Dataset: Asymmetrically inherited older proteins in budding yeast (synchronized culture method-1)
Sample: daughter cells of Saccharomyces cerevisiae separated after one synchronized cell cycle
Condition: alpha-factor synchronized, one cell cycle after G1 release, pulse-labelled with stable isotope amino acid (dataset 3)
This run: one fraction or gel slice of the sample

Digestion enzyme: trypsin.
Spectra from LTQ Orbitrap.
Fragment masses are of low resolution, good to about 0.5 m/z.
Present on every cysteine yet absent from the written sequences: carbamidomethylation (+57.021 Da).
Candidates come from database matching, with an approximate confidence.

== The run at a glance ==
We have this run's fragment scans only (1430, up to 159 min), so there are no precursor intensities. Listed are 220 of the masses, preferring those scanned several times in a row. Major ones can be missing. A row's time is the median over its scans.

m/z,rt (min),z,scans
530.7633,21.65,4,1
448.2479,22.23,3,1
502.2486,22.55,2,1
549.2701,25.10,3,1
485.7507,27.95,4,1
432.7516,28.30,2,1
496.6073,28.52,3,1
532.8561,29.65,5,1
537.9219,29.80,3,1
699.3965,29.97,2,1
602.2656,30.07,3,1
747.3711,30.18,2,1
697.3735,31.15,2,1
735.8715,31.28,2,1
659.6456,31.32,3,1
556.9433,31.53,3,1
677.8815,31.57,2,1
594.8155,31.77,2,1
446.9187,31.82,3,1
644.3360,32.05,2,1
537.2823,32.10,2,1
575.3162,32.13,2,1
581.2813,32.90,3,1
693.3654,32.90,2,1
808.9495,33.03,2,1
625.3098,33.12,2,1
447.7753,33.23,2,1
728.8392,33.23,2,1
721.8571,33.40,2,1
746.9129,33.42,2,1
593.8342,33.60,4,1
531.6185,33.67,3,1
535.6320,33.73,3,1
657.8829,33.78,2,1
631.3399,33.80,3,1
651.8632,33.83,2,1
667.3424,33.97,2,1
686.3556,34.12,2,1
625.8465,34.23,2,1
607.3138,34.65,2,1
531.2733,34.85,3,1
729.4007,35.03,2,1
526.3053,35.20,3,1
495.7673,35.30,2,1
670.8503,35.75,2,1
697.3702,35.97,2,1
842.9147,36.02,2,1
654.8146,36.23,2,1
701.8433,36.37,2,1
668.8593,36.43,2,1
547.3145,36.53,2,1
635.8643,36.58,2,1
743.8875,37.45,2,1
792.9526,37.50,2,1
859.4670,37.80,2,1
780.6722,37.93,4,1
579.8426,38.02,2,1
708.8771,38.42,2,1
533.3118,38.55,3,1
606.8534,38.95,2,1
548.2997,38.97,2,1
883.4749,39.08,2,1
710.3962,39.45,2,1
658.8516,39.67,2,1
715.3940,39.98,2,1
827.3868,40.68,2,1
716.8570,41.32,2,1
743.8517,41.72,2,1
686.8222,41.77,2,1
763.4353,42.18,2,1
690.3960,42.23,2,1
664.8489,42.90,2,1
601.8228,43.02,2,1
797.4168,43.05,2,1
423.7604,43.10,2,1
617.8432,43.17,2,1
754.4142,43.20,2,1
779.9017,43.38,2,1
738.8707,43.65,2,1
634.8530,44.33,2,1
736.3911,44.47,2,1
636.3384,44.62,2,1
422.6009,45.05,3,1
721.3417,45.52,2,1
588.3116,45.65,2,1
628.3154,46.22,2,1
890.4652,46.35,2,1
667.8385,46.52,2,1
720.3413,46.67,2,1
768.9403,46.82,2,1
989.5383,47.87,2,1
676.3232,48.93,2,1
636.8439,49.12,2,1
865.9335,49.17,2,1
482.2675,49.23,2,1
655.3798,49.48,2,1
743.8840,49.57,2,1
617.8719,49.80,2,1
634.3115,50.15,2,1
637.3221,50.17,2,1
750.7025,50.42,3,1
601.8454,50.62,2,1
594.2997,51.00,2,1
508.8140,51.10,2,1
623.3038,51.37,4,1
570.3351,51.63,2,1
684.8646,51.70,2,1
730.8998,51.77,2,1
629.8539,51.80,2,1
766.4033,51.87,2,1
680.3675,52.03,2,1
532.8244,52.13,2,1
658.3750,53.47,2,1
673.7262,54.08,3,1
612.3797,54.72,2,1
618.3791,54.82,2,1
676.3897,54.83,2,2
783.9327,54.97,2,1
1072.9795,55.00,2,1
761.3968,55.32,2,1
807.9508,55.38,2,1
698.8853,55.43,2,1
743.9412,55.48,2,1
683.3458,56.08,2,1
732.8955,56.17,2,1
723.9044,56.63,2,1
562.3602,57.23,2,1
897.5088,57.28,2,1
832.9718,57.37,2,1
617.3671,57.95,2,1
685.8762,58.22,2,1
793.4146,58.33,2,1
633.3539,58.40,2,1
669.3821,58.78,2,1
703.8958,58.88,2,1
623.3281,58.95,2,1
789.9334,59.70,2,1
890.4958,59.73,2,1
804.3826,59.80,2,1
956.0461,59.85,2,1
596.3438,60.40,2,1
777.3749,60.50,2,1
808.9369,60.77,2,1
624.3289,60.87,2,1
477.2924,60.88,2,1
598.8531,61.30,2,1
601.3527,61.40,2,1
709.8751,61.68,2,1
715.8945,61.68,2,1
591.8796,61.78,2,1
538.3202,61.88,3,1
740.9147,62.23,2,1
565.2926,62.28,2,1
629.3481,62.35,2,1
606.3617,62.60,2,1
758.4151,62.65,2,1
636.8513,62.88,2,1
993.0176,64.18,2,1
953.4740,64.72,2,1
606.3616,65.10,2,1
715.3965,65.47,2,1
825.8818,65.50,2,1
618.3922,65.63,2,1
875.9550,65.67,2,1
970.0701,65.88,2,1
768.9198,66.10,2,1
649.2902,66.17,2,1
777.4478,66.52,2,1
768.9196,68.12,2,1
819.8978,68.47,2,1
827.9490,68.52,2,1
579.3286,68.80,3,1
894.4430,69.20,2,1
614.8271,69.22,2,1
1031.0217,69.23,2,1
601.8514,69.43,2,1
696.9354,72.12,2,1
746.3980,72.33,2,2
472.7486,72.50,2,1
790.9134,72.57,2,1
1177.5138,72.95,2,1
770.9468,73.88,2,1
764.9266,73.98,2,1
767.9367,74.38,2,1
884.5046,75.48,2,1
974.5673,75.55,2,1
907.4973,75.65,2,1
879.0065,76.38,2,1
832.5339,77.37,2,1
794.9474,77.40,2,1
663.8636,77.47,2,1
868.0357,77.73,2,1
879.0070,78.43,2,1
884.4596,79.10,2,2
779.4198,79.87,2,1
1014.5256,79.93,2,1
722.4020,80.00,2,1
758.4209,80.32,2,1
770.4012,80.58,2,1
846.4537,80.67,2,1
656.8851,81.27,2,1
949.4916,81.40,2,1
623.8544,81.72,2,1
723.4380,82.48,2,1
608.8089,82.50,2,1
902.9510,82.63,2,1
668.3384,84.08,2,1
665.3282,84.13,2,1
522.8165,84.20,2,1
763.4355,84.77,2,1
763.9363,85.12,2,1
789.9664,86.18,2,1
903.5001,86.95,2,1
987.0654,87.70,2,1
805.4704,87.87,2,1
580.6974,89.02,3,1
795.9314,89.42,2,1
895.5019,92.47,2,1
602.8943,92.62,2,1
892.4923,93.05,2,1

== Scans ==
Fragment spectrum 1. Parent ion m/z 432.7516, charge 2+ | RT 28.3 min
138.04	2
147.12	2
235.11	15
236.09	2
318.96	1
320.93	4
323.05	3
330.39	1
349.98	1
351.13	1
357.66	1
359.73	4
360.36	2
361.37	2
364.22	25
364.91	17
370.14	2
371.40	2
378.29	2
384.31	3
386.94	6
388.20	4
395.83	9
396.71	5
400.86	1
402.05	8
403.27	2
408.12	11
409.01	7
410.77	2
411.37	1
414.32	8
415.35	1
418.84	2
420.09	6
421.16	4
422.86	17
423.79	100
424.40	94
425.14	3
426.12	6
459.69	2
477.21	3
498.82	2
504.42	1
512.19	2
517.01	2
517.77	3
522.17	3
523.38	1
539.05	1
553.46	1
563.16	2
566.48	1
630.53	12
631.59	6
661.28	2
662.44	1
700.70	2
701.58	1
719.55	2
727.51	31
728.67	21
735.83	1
Candidates, best first: {"HPLEALGK": "99%"}
Source protein: Elongation factor 1-gamma 2 (TEF4, P36008)
Assigned peaks:
138.04	2	?
147.12	2	?
235.11	15	b2
236.09	2	?
318.96	1	?
320.93	4	?
323.05	3	?
330.39	1	?
349.98	1	?
351.13	1	?
357.66	1	?
359.73	4	?
360.36	2	?
361.37	2	?
364.22	25	y7++
364.91	17	?
370.14	2	?
371.40	2	?
378.29	2	?
384.31	3	?
386.94	6	?
388.20	4	y4
395.83	9	?
396.71	5	?
400.86	1	?
402.05	8	?
403.27	2	?
408.12	11	?
409.01	7	?
410.77	2	?
411.37	1	?
414.32	8	?
415.35	1	?
418.84	2	?
420.09	6	?
421.16	4	?
422.86	17	?
423.79	100	prec-H2O++
424.40	94	?
425.14	3	?
426.12	6	?
459.69	2	?
477.21	3	b4
498.82	2	?
504.42	1	?
512.19	2	?
517.01	2	?
517.77	3	?
522.17	3	?
523.38	1	?
539.05	1	?
553.46	1	?
563.16	2	?
566.48	1	?
630.53	12	y6
631.59	6	y6 isotope
661.28	2	?
662.44	1	?
700.70	2	?
701.58	1	?
719.55	2	?
727.51	31	y7
728.67	21	?
735.83	1	?

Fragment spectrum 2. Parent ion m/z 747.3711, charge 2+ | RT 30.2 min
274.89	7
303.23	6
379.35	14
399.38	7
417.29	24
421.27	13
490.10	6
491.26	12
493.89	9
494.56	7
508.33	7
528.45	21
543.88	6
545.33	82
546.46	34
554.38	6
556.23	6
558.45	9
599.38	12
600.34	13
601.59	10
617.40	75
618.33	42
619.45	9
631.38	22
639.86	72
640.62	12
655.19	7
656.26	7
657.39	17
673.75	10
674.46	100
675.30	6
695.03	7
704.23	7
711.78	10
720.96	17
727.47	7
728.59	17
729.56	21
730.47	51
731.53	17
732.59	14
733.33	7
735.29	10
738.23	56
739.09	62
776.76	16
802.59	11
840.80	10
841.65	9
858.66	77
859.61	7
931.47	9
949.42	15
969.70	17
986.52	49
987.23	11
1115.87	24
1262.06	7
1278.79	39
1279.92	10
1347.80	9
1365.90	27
Candidates, best first: {"SQYEQLAEQNRK": "99%"}
Source protein: Keratin, type I cytoskeletal 10 (KRT10, P13645, Homo sapiens) (or a close relative), a common contaminant
Assigned peaks:
274.89	7	?
303.23	6	y2
379.35	14	b3
399.38	7	y3-H2O
417.29	24	y3
421.27	13	?
490.10	6	b4-H2O
491.26	12	b4-NH3
493.89	9	y8++
494.56	7	?
508.33	7	b4
528.45	21	y4-NH3
543.88	6	?
545.33	82	y4
546.46	34	y4 isotope
554.38	6	?
556.23	6	?
558.45	9	y9++
599.38	12	?
600.34	13	?
601.59	10	?
617.40	75	?
618.33	42	?
619.45	9	?
631.38	22	?
639.86	72	y10++
640.62	12	?
655.19	7	?
656.26	7	?
657.39	17	y5-NH3
673.75	10	?
674.46	100	y5
675.30	6	y5 isotope
695.03	7	y11-H2O++
704.23	7	y11++
711.78	10	?
720.96	17	?
727.47	7	y6-H2O
728.59	17	?
729.56	21	?
730.47	51	?
731.53	17	?
732.59	14	?
733.33	7	?
735.29	10	?
738.23	56	prec-H2O++
739.09	62	?
776.76	16	?
802.59	11	?
840.80	10	?
841.65	9	?
858.66	77	y7
859.61	7	y7 isotope
931.47	9	b8-H2O
949.42	15	b8
969.70	17	?
986.52	49	y8
987.23	11	?
1115.87	24	y9
1262.06	7	?
1278.79	39	y10
1279.92	10	y10 isotope
1347.80	9	b11
1365.90	27	?

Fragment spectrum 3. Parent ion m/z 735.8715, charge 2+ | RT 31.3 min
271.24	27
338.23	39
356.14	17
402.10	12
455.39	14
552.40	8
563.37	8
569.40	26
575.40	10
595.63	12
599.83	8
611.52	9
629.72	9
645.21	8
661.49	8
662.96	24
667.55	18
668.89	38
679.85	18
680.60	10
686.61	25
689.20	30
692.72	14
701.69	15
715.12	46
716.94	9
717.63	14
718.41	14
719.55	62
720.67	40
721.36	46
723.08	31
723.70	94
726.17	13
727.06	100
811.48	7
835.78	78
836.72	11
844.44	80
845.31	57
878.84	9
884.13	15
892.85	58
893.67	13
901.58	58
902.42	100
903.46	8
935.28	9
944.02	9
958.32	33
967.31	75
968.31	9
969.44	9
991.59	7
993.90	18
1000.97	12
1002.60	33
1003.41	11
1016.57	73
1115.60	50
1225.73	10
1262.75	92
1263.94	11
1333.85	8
Candidates, best first: {"HAFVNPTENSQVK": "99%"}
Source protein: Protein SPA2 (SPA2, P23201)
Assigned peaks:
271.24	27	?
338.23	39	b3-H2O
356.14	17	b3
402.10	12	?
455.39	14	b4
552.40	8	b5-NH3
563.37	8	?
569.40	26	b5
575.40	10	y5
595.63	12	?
599.83	8	?
611.52	9	?
629.72	9	?
645.21	8	?
661.49	8	?
662.96	24	b12++
667.55	18	y12++
668.89	38	?
679.85	18	?
680.60	10	?
686.61	25	?
689.20	30	?
692.72	14	?
701.69	15	?
715.12	46	?
716.94	9	?
717.63	14	?
718.41	14	?
719.55	62	?
720.67	40	?
721.36	46	?
723.08	31	?
723.70	94	?
726.17	13	?
727.06	100	prec-H2O++
811.48	7	?
835.78	78	?
836.72	11	?
844.44	80	?
845.31	57	?
878.84	9	?
884.13	15	?
892.85	58	?
893.67	13	?
901.58	58	?
902.42	100	y8
903.46	8	y8 isotope
935.28	9	?
944.02	9	?
958.32	33	?
967.31	75	?
968.31	9	?
969.44	9	?
991.59	7	?
993.90	18	?
1000.97	12	?
1002.60	33	?
1003.41	11	?
1016.57	73	y9
1115.60	50	y10
1225.73	10	b11
1262.75	92	y11
1263.94	11	y11 isotope
1333.85	8	y12

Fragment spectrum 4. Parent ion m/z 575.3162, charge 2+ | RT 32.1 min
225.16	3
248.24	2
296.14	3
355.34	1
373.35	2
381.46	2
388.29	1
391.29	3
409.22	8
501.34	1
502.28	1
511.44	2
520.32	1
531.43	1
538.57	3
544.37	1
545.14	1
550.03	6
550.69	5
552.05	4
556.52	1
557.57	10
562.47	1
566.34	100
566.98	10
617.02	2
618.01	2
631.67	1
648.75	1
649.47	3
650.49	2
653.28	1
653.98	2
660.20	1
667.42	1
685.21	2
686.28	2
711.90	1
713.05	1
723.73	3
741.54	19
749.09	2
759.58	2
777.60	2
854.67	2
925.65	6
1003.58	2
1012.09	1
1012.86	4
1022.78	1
Candidates, best first: {"HSAIPLGTPEK": "99%"}
Source protein: Eisosome protein SEG1 (SEG1, Q04279)
Assigned peaks:
225.16	3	b2
248.24	2	?
296.14	3	b3
355.34	1	?
373.35	2	y3
381.46	2	?
388.29	1	?
391.29	3	b4-H2O
409.22	8	b4
501.34	1	?
502.28	1	?
511.44	2	?
520.32	1	?
531.43	1	?
538.57	3	?
544.37	1	?
545.14	1	?
550.03	6	?
550.69	5	?
552.05	4	?
556.52	1	?
557.57	10	?
562.47	1	?
566.34	100	prec-H2O++
566.98	10	?
617.02	2	?
618.01	2	?
631.67	1	?
648.75	1	?
649.47	3	?
650.49	2	?
653.28	1	?
653.98	2	?
660.20	1	?
667.42	1	?
685.21	2	?
686.28	2	?
711.90	1	?
713.05	1	?
723.73	3	?
741.54	19	y7
749.09	2	?
759.58	2	?
777.60	2	?
854.67	2	?
925.65	6	y9
1003.58	2	?
1012.09	1	?
1012.86	4	y10
1022.78	1	?

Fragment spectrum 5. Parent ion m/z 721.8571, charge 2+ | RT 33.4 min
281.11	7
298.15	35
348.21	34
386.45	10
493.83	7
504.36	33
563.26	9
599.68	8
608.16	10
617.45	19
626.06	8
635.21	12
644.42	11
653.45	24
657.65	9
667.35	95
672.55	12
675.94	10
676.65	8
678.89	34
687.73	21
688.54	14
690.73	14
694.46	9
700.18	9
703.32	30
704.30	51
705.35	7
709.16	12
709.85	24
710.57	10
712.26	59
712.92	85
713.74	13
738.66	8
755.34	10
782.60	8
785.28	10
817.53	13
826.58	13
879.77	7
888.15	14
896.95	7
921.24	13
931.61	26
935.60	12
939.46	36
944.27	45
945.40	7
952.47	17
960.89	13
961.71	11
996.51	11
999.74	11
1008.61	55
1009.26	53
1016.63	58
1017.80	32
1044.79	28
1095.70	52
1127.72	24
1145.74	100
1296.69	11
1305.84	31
Candidates, best first: {"HCTINEAIGVSNK": "99%"}
Source protein: Ribonuclease Z (TRZ1, P36159)
Assigned peaks:
281.11	7	b2-NH3
298.15	35	b2
348.21	34	y3
386.45	10	?
493.83	7	?
504.36	33	y5
563.26	9	?
599.68	8	y6-H2O
608.16	10	b5-H2O
617.45	19	y6
626.06	8	?
635.21	12	?
644.42	11	?
653.45	24	y12++
657.65	9	?
667.35	95	?
672.55	12	?
675.94	10	?
676.65	8	?
678.89	34	?
687.73	21	?
688.54	14	?
690.73	14	?
694.46	9	?
700.18	9	?
703.32	30	?
704.30	51	?
705.35	7	?
709.16	12	?
709.85	24	?
710.57	10	?
712.26	59	?
712.92	85	prec-H2O++
713.74	13	?
738.66	8	?
755.34	10	b6
782.60	8	?
785.28	10	?
817.53	13	y8
826.58	13	b7
879.77	7	?
888.15	14	?
896.95	7	?
921.24	13	?
931.61	26	y9
935.60	12	?
939.46	36	b8
944.27	45	?
945.40	7	?
952.47	17	?
960.89	13	?
961.71	11	?
996.51	11	b9
999.74	11	?
1008.61	55	?
1009.26	53	?
1016.63	58	?
1017.80	32	?
1044.79	28	y10
1095.70	52	b10
1127.72	24	y11-H2O
1145.74	100	y11
1296.69	11	b12
1305.84	31	y12

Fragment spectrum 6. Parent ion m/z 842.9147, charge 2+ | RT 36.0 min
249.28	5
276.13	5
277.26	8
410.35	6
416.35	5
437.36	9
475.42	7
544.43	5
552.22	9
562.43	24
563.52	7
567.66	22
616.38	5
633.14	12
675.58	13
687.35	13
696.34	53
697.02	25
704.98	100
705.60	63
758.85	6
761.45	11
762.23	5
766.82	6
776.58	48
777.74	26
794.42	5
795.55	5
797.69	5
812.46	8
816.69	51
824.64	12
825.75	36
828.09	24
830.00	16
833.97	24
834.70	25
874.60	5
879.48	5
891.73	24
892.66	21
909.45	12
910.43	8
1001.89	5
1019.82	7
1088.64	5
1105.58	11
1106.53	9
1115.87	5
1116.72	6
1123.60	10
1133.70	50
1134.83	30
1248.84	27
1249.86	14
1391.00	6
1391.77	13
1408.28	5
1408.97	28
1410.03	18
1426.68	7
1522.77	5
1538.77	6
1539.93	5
Candidates, best first: {"YICDNQDTISSKLK": "99%"}
Source protein: Albumin (ALB, P02769, Bos taurus), a common contaminant
Assigned peaks:
249.28	5	a2
276.13	5	?
277.26	8	b2
410.35	6	?
416.35	5	?
437.36	9	b3
475.42	7	y4
544.43	5	y5-H2O
552.22	9	b4
562.43	24	y5
563.52	7	y5 isotope
567.66	22	y10++
616.38	5	?
633.14	12	?
675.58	13	y6
687.35	13	?
696.34	53	?
697.02	25	?
704.98	100	y12++
705.60	63	?
758.85	6	?
761.45	11	?
762.23	5	?
766.82	6	?
776.58	48	y7
777.74	26	y7 isotope
794.42	5	b6
795.55	5	?
797.69	5	?
812.46	8	?
816.69	51	?
824.64	12	?
825.75	36	?
828.09	24	?
830.00	16	?
833.97	24	prec-H2O++
834.70	25	?
874.60	5	y8-NH3
879.48	5	?
891.73	24	y8
892.66	21	?
909.45	12	b7
910.43	8	b7 isotope
1001.89	5	?
1019.82	7	y9
1088.64	5	?
1105.58	11	b9-H2O
1106.53	9	?
1115.87	5	y10-H2O
1116.72	6	y10-NH3
1123.60	10	b9
1133.70	50	y10
1134.83	30	y10 isotope
1248.84	27	y11
1249.86	14	y11 isotope
1391.00	6	?
1391.77	13	y12-NH3
1408.28	5	?
1408.97	28	y12
1410.03	18	y12 isotope
1426.68	7	?
1522.77	5	?
1538.77	6	b13
1539.93	5	b13 isotope

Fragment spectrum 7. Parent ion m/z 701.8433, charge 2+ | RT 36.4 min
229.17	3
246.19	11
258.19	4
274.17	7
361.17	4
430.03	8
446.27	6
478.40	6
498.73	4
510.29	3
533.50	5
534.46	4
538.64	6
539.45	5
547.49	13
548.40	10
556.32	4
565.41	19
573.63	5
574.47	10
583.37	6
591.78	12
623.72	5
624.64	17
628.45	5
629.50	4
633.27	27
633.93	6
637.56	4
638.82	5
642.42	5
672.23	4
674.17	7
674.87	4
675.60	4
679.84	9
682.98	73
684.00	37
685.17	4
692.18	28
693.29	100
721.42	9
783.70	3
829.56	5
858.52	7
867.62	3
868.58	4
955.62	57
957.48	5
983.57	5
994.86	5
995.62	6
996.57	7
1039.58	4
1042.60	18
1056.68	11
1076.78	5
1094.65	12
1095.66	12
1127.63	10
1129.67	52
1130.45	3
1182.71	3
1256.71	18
Candidates, best first: {"CISSPHFQVAEK": "99%"}
Source protein: Serine/threonine-protein phosphatase 2A 56 kDa regulatory subunit delta isoform (RTS1, P38903)
Assigned peaks:
229.17	3	?
246.19	11	a2
258.19	4	y2-H2O
274.17	7	b2
361.17	4	b3
430.03	8	?
446.27	6	y4
478.40	6	y8++
498.73	4	?
510.29	3	?
533.50	5	?
534.46	4	?
538.64	6	?
539.45	5	?
547.49	13	?
548.40	10	?
556.32	4	?
565.41	19	y10++
573.63	5	?
574.47	10	y5
583.37	6	?
591.78	12	?
623.72	5	?
624.64	17	?
628.45	5	?
629.50	4	?
633.27	27	?
633.93	6	?
637.56	4	?
638.82	5	?
642.42	5	?
672.23	4	?
674.17	7	?
674.87	4	?
675.60	4	?
679.84	9	?
682.98	73	?
684.00	37	?
685.17	4	?
692.18	28	?
693.29	100	prec-H2O++
721.42	9	y6
783.70	3	?
829.56	5	b7
858.52	7	y7
867.62	3	?
868.58	4	?
955.62	57	y8
957.48	5	b8
983.57	5	?
994.86	5	?
995.62	6	?
996.57	7	?
1039.58	4	b9-NH3
1042.60	18	y9
1056.68	11	b9
1076.78	5	?
1094.65	12	?
1095.66	12	?
1127.63	10	b10
1129.67	52	y10
1130.45	3	?
1182.71	3	?
1256.71	18	b11

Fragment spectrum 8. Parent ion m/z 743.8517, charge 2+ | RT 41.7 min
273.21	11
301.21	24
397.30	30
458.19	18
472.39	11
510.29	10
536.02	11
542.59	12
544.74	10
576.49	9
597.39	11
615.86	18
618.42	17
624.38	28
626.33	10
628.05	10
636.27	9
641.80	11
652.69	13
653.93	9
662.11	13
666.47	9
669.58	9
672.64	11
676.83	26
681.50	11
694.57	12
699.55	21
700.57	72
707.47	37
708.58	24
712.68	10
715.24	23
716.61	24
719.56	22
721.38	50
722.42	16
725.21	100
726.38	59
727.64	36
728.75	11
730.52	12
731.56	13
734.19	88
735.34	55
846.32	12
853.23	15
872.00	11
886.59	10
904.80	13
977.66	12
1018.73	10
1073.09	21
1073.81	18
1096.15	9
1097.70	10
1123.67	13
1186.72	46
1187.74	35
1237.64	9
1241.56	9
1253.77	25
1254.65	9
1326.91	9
Candidates, best first: {"HYNGYDINYISK": "90%"}
Source protein: SWI/SNF chromatin-remodeling complex subunit SWI1 (SWI1, P09547)
Assigned peaks:
273.21	11	a2
301.21	24	b2
397.30	30	b3-H2O
458.19	18	?
472.39	11	b4
510.29	10	y4
536.02	11	?
542.59	12	?
544.74	10	?
576.49	9	?
597.39	11	?
615.86	18	?
618.42	17	b5-NH3
624.38	28	y5
626.33	10	?
628.05	10	?
636.27	9	?
641.80	11	?
652.69	13	?
653.93	9	?
662.11	13	?
666.47	9	?
669.58	9	?
672.64	11	?
676.83	26	?
681.50	11	?
694.57	12	?
699.55	21	?
700.57	72	?
707.47	37	?
708.58	24	?
712.68	10	?
715.24	23	?
716.61	24	?
719.56	22	?
721.38	50	?
722.42	16	?
725.21	100	?
726.38	59	?
727.64	36	?
728.75	11	?
730.52	12	?
731.56	13	?
734.19	88	?
735.34	55	?
846.32	12	?
853.23	15	?
872.00	11	?
886.59	10	?
904.80	13	?
977.66	12	b8
1018.73	10	?
1073.09	21	?
1073.81	18	?
1096.15	9	?
1097.70	10	?
1123.67	13	?
1186.72	46	y10
1187.74	35	y10 isotope
1237.64	9	?
1241.56	9	?
1253.77	25	b10
1254.65	9	b10 isotope
1326.91	9	?

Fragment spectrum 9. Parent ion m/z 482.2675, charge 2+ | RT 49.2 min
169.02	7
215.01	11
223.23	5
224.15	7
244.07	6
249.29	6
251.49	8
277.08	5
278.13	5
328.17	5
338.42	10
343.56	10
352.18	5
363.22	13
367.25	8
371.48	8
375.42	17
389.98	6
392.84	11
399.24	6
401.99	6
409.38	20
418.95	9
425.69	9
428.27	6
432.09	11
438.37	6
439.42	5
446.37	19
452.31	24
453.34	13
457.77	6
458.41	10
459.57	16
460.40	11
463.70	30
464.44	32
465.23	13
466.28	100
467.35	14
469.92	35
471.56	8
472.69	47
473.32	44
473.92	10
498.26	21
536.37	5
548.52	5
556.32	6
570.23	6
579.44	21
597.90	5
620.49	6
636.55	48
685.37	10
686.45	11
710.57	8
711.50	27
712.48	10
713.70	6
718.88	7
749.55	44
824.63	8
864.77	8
Candidates, best first: {"VDLGIGAYR": "99%"}
Source protein: Aspartate aminotransferase, cytoplasmic (AAT2, P23542)
Assigned peaks:
169.02	7	?
215.01	11	b2
223.23	5	?
224.15	7	?
244.07	6	?
249.29	6	?
251.49	8	?
277.08	5	?
278.13	5	?
328.17	5	b3
338.42	10	y2
343.56	10	?
352.18	5	?
363.22	13	?
367.25	8	b4-H2O
371.48	8	?
375.42	17	y7++
389.98	6	?
392.84	11	?
399.24	6	?
401.99	6	?
409.38	20	y3
418.95	9	?
425.69	9	?
428.27	6	?
432.09	11	?
438.37	6	?
439.42	5	?
446.37	19	?
452.31	24	?
453.34	13	?
457.77	6	?
458.41	10	?
459.57	16	?
460.40	11	?
463.70	30	?
464.44	32	?
465.23	13	?
466.28	100	y4
467.35	14	y4 isotope
469.92	35	?
471.56	8	?
472.69	47	?
473.32	44	prec-H2O++
473.92	10	?
498.26	21	b5
536.37	5	?
548.52	5	?
556.32	6	?
570.23	6	?
579.44	21	y5
597.90	5	?
620.49	6	?
636.55	48	y6
685.37	10	?
686.45	11	?
710.57	8	?
711.50	27	?
712.48	10	?
713.70	6	?
718.88	7	?
749.55	44	y7
824.63	8	?
864.77	8	?

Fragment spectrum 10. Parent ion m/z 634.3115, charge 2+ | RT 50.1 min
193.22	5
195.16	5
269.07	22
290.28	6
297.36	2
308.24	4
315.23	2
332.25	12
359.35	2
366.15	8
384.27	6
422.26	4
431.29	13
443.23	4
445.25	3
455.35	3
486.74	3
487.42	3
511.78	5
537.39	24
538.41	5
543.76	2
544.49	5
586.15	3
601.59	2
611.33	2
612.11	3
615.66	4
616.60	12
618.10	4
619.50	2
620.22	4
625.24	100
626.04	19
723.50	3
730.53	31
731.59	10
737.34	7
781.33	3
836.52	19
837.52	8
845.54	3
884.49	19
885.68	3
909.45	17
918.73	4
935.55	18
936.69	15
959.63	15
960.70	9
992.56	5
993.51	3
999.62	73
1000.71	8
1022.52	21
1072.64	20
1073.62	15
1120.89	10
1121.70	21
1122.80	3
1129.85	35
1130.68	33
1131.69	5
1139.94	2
Candidates, best first: {"HMDFSYQLVK": "99%"}
Source protein: mRNA-capping enzyme subunit alpha (CEG1, Q01159)
Assigned peaks:
193.22	5	?
195.16	5	?
269.07	22	b2
290.28	6	?
297.36	2	?
308.24	4	?
315.23	2	?
332.25	12	?
359.35	2	y3
366.15	8	b3-H2O
384.27	6	b3
422.26	4	?
431.29	13	?
443.23	4	?
445.25	3	?
455.35	3	?
486.74	3	?
487.42	3	y4
511.78	5	?
537.39	24	?
538.41	5	?
543.76	2	?
544.49	5	?
586.15	3	?
601.59	2	?
611.33	2	?
612.11	3	?
615.66	4	?
616.60	12	?
618.10	4	?
619.50	2	?
620.22	4	?
625.24	100	prec-H2O++
626.04	19	?
723.50	3	?
730.53	31	?
731.59	10	?
737.34	7	?
781.33	3	b6
836.52	19	?
837.52	8	?
845.54	3	?
884.49	19	y7
885.68	3	y7 isotope
909.45	17	b7
918.73	4	?
935.55	18	?
936.69	15	?
959.63	15	?
960.70	9	?
992.56	5	?
993.51	3	?
999.62	73	y8
1000.71	8	y8 isotope
1022.52	21	b8
1072.64	20	?
1073.62	15	?
1120.89	10	?
1121.70	21	b9
1122.80	3	b9 isotope
1129.85	35	?
1130.68	33	y9
1131.69	5	y9 isotope
1139.94	2	?

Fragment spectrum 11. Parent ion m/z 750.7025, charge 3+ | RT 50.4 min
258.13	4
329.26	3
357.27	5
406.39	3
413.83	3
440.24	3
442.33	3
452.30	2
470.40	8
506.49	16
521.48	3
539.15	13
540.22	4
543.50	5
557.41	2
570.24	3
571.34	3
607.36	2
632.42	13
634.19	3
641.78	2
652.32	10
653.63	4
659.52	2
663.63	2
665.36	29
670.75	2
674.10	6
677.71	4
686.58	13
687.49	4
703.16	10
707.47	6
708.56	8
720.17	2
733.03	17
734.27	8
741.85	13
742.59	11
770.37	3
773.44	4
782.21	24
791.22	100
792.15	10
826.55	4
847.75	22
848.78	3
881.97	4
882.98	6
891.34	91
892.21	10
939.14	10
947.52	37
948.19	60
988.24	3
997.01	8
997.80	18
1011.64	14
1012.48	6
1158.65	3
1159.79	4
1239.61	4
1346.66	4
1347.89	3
Candidates, best first: {"SGLVLSLPHGYDGQGPEHSSGR": "99%"}
Source protein: 2-oxoglutarate dehydrogenase, mitochondrial (KGD1, P20967)
Assigned peaks:
258.13	4	b3
329.26	3	a4
357.27	5	b4
406.39	3	y4
413.83	3	y8++
440.24	3	?
442.33	3	a5
452.30	2	b5-H2O
470.40	8	b5
506.49	16	y10++
521.48	3	?
539.15	13	?
540.22	4	?
543.50	5	?
557.41	2	b6
570.24	3	?
571.34	3	?
607.36	2	?
632.42	13	?
634.19	3	?
641.78	2	?
652.32	10	b7-H2O
653.63	4	?
659.52	2	?
663.63	2	?
665.36	29	?
670.75	2	?
674.10	6	?
677.71	4	?
686.58	13	?
687.49	4	?
703.16	10	?
707.47	6	?
708.56	8	?
720.17	2	?
733.03	17	?
734.27	8	?
741.85	13	b15++
742.59	11	y14++
770.37	3	?
773.44	4	?
782.21	24	y15-H2O++ or y15-NH3++
791.22	100	y15++
792.15	10	?
826.55	4	y8
847.75	22	y16++
848.78	3	?
881.97	4	?
882.98	6	?
891.34	91	y17++
892.21	10	?
939.14	10	?
947.52	37	y18++
948.19	60	?
988.24	3	?
997.01	8	y19++
997.80	18	?
1011.64	14	y10
1012.48	6	y10 isotope
1158.65	3	?
1159.79	4	?
1239.61	4	b12
1346.66	4	y13
1347.89	3	?

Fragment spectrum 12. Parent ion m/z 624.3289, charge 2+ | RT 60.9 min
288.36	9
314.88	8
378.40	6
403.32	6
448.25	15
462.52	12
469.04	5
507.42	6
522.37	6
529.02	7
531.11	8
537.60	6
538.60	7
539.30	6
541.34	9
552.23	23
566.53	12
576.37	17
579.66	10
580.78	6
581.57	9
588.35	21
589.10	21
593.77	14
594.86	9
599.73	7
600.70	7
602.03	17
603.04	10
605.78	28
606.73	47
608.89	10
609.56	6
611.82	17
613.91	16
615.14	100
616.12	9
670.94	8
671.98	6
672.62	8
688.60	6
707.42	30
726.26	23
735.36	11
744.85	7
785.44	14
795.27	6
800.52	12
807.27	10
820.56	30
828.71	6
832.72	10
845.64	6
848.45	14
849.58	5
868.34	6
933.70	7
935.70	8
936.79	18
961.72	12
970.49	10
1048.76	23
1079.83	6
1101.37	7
Candidates, best first: {"AQDLIMQGIMK": "99%"}
Source protein: Nicotinate phosphoribosyltransferase (NPT1, P39683)
Assigned peaks:
288.36	9	?
314.88	8	?
378.40	6	?
403.32	6	?
448.25	15	y4
462.52	12	?
469.04	5	?
507.42	6	?
522.37	6	?
529.02	7	?
531.11	8	?
537.60	6	?
538.60	7	?
539.30	6	?
541.34	9	b5
552.23	23	?
566.53	12	?
576.37	17	y5
579.66	10	?
580.78	6	?
581.57	9	?
588.35	21	?
589.10	21	y10++
593.77	14	?
594.86	9	?
599.73	7	?
600.70	7	?
602.03	17	?
603.04	10	?
605.78	28	?
606.73	47	?
608.89	10	?
609.56	6	?
611.82	17	?
613.91	16	?
615.14	100	prec-H2O++
616.12	9	?
670.94	8	?
671.98	6	?
672.62	8	?
688.60	6	?
707.42	30	y6
726.26	23	?
735.36	11	?
744.85	7	?
785.44	14	?
795.27	6	?
800.52	12	b7
807.27	10	?
820.56	30	y7
828.71	6	?
832.72	10	?
845.64	6	?
848.45	14	?
849.58	5	?
868.34	6	?
933.70	7	y8
935.70	8	?
936.79	18	?
961.72	12	?
970.49	10	b9
1048.76	23	y9
1079.83	6	?
1101.37	7	?

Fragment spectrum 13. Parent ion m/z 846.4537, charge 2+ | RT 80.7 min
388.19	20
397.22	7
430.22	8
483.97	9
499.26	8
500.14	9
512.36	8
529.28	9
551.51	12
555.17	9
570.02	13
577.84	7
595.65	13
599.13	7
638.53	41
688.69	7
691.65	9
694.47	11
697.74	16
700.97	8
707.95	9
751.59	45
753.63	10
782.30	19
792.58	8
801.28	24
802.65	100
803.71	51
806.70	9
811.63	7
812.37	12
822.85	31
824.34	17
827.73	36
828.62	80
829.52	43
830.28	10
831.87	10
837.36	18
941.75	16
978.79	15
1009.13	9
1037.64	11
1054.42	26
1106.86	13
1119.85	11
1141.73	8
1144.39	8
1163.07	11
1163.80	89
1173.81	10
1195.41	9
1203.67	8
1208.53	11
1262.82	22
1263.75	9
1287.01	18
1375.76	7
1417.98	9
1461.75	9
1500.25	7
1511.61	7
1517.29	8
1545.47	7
Candidates, best first: {"DSNLVGQNIISYLQK": "99%"}
Source protein: Coatomer subunit alpha (COP1, P53622)
Assigned peaks:
388.19	20	y3
397.22	7	?
430.22	8	b4
483.97	9	?
499.26	8	?
500.14	9	?
512.36	8	b5-NH3
529.28	9	b5
551.51	12	y4
555.17	9	?
570.02	13	?
577.84	7	?
595.65	13	?
599.13	7	?
638.53	41	y5
688.69	7	y12++
691.65	9	?
694.47	11	?
697.74	16	?
700.97	8	?
707.95	9	?
751.59	45	y6
753.63	10	?
782.30	19	?
792.58	8	?
801.28	24	?
802.65	100	?
803.71	51	?
806.70	9	?
811.63	7	b8-NH3
812.37	12	?
822.85	31	?
824.34	17	?
827.73	36	?
828.62	80	b8
829.52	43	b8 isotope
830.28	10	?
831.87	10	?
837.36	18	?
941.75	16	b9
978.79	15	y8
1009.13	9	?
1037.64	11	b10-NH3
1054.42	26	?
1106.86	13	y9
1119.85	11	?
1141.73	8	b11
1144.39	8	?
1163.07	11	?
1163.80	89	y10
1173.81	10	?
1195.41	9	?
1203.67	8	?
1208.53	11	?
1262.82	22	y11
1263.75	9	y11 isotope
1287.01	18	?
1375.76	7	y12
1417.98	9	b13
1461.75	9	?
1500.25	7	?
1511.61	7	?
1517.29	8	?
1545.47	7	?

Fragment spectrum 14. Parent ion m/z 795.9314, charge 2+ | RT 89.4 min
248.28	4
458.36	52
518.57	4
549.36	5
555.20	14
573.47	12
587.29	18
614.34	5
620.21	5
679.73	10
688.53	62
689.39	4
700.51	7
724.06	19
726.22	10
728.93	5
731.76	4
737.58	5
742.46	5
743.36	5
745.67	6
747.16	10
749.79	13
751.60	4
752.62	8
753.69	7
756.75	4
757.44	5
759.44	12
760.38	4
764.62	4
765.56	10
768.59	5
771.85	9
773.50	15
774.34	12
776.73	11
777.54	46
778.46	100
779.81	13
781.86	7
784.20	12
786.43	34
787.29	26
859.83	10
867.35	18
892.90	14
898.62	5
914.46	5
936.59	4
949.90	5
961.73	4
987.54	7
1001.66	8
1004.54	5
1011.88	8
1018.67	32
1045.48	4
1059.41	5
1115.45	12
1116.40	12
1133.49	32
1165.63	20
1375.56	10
Candidates, best first: {"GSAPLFGNFLEPLTK": "98%"}
Source protein: Ceramide very long chain fatty acid hydroxylase SCS7 (SCS7, Q03529)
Assigned peaks:
248.28	4	y2
458.36	52	y4
518.57	4	?
549.36	5	?
555.20	14	b6-H2O
573.47	12	b6
587.29	18	y5
614.34	5	?
620.21	5	?
679.73	10	?
688.53	62	y12++
689.39	4	?
700.51	7	y6
724.06	19	y13++
726.22	10	b8-H2O
728.93	5	?
731.76	4	?
737.58	5	?
742.46	5	?
743.36	5	?
745.67	6	?
747.16	10	?
749.79	13	?
751.60	4	?
752.62	8	?
753.69	7	?
756.75	4	?
757.44	5	?
759.44	12	?
760.38	4	?
764.62	4	?
765.56	10	?
768.59	5	?
771.85	9	?
773.50	15	?
774.34	12	?
776.73	11	?
777.54	46	?
778.46	100	?
779.81	13	?
781.86	7	?
784.20	12	?
786.43	34	prec-H2O++
787.29	26	?
859.83	10	?
867.35	18	?
892.90	14	?
898.62	5	?
914.46	5	?
936.59	4	?
949.90	5	?
961.73	4	y8
987.54	7	b10-NH3
1001.66	8	y9-NH3
1004.54	5	b10
1011.88	8	?
1018.67	32	y9
1045.48	4	?
1059.41	5	?
1115.45	12	b11-H2O
1116.40	12	?
1133.49	32	b11
1165.63	20	y10
1375.56	10	y12

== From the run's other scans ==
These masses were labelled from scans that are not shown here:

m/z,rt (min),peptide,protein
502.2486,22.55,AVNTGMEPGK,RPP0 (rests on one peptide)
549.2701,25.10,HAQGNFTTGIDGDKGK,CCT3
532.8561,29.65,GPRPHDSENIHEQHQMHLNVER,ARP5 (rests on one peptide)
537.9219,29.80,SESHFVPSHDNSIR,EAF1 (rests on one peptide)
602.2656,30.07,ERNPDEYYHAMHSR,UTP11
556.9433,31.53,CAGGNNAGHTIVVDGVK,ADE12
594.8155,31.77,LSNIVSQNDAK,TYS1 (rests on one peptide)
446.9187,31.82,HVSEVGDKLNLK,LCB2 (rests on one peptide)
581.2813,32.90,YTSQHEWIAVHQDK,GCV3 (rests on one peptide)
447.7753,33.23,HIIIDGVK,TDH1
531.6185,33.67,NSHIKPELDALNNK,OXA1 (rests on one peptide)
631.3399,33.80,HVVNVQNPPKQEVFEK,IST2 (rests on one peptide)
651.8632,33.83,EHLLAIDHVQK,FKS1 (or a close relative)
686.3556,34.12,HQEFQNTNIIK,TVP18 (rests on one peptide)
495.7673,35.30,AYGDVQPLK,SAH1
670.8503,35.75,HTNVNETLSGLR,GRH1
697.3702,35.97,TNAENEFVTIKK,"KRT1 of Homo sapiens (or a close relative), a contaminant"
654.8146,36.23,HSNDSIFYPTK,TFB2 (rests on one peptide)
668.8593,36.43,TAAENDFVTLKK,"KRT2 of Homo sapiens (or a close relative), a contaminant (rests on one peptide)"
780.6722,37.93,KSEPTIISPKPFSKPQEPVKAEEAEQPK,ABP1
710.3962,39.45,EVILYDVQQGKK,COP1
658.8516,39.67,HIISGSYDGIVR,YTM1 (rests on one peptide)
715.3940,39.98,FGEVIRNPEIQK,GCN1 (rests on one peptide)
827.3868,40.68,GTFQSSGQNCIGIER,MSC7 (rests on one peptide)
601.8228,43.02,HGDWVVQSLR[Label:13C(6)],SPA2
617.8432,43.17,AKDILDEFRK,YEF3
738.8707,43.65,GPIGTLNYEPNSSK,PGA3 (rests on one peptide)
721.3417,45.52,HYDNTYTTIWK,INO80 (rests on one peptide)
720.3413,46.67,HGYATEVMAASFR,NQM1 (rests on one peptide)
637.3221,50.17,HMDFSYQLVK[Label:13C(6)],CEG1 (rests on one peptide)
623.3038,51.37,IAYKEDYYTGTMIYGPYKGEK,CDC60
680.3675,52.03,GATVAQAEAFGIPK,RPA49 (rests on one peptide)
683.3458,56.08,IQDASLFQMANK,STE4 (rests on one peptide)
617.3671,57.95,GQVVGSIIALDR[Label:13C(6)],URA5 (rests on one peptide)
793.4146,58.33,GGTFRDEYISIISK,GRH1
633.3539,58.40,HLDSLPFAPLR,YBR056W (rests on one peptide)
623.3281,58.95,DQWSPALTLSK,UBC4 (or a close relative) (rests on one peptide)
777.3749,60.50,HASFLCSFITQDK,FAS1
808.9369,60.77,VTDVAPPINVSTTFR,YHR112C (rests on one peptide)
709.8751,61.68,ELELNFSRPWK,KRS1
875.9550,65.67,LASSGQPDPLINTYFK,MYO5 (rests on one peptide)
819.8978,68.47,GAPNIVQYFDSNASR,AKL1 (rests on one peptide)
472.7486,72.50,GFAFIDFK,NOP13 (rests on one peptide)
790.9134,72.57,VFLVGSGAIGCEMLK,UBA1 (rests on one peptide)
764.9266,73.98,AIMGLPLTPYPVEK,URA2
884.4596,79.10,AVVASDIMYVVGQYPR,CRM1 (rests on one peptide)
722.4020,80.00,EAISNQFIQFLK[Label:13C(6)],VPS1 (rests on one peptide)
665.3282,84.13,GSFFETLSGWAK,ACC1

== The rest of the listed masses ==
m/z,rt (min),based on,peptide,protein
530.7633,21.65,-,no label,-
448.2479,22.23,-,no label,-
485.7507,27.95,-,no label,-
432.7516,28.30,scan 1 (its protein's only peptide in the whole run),HPLEALGK,TEF4 (rests on one peptide)
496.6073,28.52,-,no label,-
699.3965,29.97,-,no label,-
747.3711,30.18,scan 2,SQYEQLAEQNRK,"KRT10 of Homo sapiens (or a close relative), a contaminant"
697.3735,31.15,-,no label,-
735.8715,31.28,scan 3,HAFVNPTENSQVK,SPA2
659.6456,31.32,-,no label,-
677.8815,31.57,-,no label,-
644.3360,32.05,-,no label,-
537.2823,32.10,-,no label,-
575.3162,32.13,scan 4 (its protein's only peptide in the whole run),HSAIPLGTPEK,SEG1 (rests on one peptide)
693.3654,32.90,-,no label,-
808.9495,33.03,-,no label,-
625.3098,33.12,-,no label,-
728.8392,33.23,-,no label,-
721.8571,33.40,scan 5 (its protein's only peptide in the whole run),HCTINEAIGVSNK,TRZ1 (rests on one peptide)
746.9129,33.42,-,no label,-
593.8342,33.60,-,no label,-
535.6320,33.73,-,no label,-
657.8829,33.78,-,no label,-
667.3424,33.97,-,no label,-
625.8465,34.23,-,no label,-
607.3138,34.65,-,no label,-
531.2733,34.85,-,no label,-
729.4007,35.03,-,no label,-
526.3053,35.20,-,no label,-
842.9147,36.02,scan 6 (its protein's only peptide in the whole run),YICDNQDTISSKLK,"ALB of Bos taurus, a contaminant (rests on one peptide)"
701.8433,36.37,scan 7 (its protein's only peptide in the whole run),CISSPHFQVAEK,RTS1 (rests on one peptide)
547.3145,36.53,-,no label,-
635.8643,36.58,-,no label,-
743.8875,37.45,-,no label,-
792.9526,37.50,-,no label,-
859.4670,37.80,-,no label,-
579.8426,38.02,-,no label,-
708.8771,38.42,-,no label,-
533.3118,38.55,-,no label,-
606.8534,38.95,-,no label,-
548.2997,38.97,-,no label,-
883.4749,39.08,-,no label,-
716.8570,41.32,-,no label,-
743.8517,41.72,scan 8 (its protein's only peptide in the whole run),HYNGYDINYISK,SWI1 (rests on one peptide)
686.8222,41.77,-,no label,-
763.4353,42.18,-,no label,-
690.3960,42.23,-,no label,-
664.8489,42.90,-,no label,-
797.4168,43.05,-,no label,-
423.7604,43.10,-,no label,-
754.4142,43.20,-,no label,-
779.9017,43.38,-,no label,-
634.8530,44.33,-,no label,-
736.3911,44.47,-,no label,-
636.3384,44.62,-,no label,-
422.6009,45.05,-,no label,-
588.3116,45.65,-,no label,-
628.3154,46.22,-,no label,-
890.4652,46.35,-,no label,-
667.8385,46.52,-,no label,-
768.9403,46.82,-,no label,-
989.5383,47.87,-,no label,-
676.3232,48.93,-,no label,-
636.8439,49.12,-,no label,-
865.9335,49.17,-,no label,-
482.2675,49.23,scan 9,VDLGIGAYR,AAT2
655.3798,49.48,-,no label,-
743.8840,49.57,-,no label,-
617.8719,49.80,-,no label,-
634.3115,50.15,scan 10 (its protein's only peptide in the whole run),HMDFSYQLVK,CEG1 (rests on one peptide)
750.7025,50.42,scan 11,SGLVLSLPHGYDGQGPEHSSGR,KGD1
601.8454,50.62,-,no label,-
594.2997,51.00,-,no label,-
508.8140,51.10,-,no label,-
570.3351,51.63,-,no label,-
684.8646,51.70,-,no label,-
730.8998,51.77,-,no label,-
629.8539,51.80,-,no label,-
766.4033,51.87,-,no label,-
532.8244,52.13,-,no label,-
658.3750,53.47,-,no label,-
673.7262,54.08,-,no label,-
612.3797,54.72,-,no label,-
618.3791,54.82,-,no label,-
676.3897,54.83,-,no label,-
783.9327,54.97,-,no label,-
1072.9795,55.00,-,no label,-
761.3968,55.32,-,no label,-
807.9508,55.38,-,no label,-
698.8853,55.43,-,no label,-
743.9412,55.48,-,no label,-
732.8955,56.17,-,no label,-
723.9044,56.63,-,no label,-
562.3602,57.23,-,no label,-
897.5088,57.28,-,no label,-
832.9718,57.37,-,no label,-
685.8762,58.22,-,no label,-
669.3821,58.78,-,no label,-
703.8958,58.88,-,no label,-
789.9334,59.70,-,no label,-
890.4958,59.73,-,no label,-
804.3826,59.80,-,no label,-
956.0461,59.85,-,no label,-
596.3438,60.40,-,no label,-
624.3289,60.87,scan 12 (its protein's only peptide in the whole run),AQDLIMQGIMK,NPT1 (rests on one peptide)
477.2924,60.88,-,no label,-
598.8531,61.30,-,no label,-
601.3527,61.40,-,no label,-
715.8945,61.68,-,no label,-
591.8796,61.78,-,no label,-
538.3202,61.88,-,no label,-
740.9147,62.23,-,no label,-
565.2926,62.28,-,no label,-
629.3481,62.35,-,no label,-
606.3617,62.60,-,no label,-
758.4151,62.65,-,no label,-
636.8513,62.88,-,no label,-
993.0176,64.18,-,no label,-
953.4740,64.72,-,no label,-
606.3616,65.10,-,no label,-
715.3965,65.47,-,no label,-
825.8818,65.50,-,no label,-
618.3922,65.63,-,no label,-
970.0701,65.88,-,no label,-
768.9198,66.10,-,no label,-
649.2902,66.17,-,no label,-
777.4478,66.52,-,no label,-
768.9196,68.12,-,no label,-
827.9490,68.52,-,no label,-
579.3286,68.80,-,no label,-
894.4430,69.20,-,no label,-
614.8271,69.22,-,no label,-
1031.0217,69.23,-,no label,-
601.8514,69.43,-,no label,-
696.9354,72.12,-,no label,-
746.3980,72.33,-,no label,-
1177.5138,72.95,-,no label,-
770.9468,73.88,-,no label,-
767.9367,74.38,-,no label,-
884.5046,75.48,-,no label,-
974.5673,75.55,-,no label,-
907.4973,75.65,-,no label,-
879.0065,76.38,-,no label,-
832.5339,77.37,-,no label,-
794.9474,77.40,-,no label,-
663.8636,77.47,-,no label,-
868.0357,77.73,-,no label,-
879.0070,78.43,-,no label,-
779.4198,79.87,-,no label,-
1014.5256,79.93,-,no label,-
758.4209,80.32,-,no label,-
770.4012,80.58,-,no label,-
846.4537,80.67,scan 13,DSNLVGQNIISYLQK,COP1
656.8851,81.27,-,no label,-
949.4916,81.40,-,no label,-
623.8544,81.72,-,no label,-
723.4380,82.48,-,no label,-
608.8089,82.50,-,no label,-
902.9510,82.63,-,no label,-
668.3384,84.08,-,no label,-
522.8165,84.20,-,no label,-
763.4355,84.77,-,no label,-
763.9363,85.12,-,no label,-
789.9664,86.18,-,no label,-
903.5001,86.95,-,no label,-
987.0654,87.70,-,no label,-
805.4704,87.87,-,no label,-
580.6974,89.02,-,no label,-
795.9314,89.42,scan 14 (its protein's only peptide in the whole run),GSAPLFGNFLEPLTK,SCS7 (rests on one peptide)
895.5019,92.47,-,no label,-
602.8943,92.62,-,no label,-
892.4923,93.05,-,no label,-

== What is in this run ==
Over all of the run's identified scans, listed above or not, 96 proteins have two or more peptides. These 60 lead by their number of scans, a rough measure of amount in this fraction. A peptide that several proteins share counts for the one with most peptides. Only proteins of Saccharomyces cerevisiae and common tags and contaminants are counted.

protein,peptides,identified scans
"Enolase 2 (ENO2, P00925)",3,66
"Pyruvate decarboxylase isozyme 1 (PDC1, P06169)",3,43
"Phosphoglycerate kinase (PGK1, P00560)",3,31
"Phosphoglycerate mutase 1 (GPM1, P00950)",2,28
"Elongation factor 1-alpha (TEF1, P02994)",2,24
"Small ribosomal subunit protein eS19A (RPS19A, P07280) (or a close relative)",2,18
"Heat shock protein SSA2 (SSA2, P10592) (or a close relative)",4,15
"Ribosome-associated molecular chaperone SSB2 (SSB2, P40150)",5,10
"Glyceraldehyde-3-phosphate dehydrogenase 2 (TDH2, P00358)",2,8
"Pyruvate kinase 1 (CDC19, P00549)",6,7
"Elongation factor 2 (EFT1, P32324)",4,6
"Large ribosomal subunit protein uL14A (RPL23A, P0CX41)",2,6
"Large ribosomal subunit protein uL30A (RPL7A, P05737) (or a close relative)",2,6
"Fatty acid synthase subunit beta (FAS1, P07149)",5,5
"Fatty acid synthase subunit alpha (FAS2, P19097)",4,5
"Lysine--tRNA ligase, cytoplasmic (KRS1, P15180)",4,5
"ATP-dependent molecular chaperone HSP82 (HSP82, P02829)",4,5
"Large ribosomal subunit protein uL11A (RPL12A, P0CX53)",2,5
"ATP-dependent RNA helicase DED1 (DED1, P06634)",4,4
"Adenosylhomocysteinase (SAH1, P39954)",3,4
"Glutamate--tRNA ligase, cytoplasmic (GUS1, P46655)",3,4
"NADP-specific glutamate dehydrogenase 1 (GDH1, P07262)",3,4
"Large ribosomal subunit protein uL16 (RPL10, P41805)",2,4
"Acetyl-CoA carboxylase (ACC1, Q00955)",3,3
"Cystathionine beta-synthase (CYS4, P32582)",3,3
"Protein disulfide-isomerase (PDI1, P17967)",3,3
"Nuclear segregation protein BFR1 (BFR1, P38934)",3,3
"Elongation factor 3A (YEF3, P16521)",3,3
"Nucleoporin NSP1 (NSP1, P14907)",3,3
"Putative proline--tRNA ligase YHR020W (YHR020W, P38708)",3,3
"Hexokinase-2 (HXK2, P04807)",3,3
"Leucine--tRNA ligase, cytoplasmic (CDC60, P26637)",3,3
"Large ribosomal subunit protein uL29A (RPL35A, P0CX84)",3,3
"Magnesium-activated aldehyde dehydrogenase, cytosolic (ALD6, P54115)",3,3
"ATP synthase subunit beta, mitochondrial (ATP2, P00830)",3,3
"Keratin, type I cytoskeletal 10 (KRT10, P13645, Homo sapiens), a common contaminant",3,3
"3-isopropylmalate dehydratase (LEU1, P07264)",2,3
"Diphosphomevalonate decarboxylase (MVD1, P32377)",2,3
"Glyceraldehyde-3-phosphate dehydrogenase 1 (TDH1, P00360)",2,3
"Adenylosuccinate synthetase (ADE12, P80210)",2,3
"T-complex protein 1 subunit gamma (CCT3, P39077)",2,3
"Fructose-bisphosphate aldolase (FBA1, P14540)",2,3
"Ketol-acid reductoisomerase, mitochondrial (ILV5, P06168)",2,3
"Large ribosomal subunit protein uL5A (RPL11A, P0C0W9) (or a close relative)",2,3
"GTP-binding nuclear protein GSP1/CNR1 (GSP1, P32835) (or a close relative)",2,3
"Small ribosomal subunit protein eS8A (RPS8A, P0CX39)",2,3
"Peroxiredoxin AHP1 (AHP1, P38013)",2,2
"Endoplasmic reticulum chaperone BiP (KAR2, P16474)",2,2
"Coatomer subunit alpha (COP1, P53622)",2,2
"Serine hydroxymethyltransferase, mitochondrial (SHM1, P37292)",2,2
"S-adenosylmethionine synthase 2 (SAM2, P19358)",2,2
"Plasma membrane ATPase 1 (PMA1, P05030)",2,2
"Protein SPA2 (SPA2, P23201)",2,2
"Uncharacterized protein YNL134C (YNL134C, P53912)",2,2
"Actin-binding protein (ABP1, P15891)",2,2
"Chorismate synthase ARO2 (ARO2, P28777)",2,2
"Glutathione reductase (GLR1, P41921)",2,2
"Isocitrate dehydrogenase [NADP], mitochondrial (IDP1, P21954)",2,2
"2-oxoglutarate dehydrogenase, mitochondrial (KGD1, P20967)",2,2
"ATP-dependent 6-phosphofructokinase subunit beta (PFK2, P16862)",2,2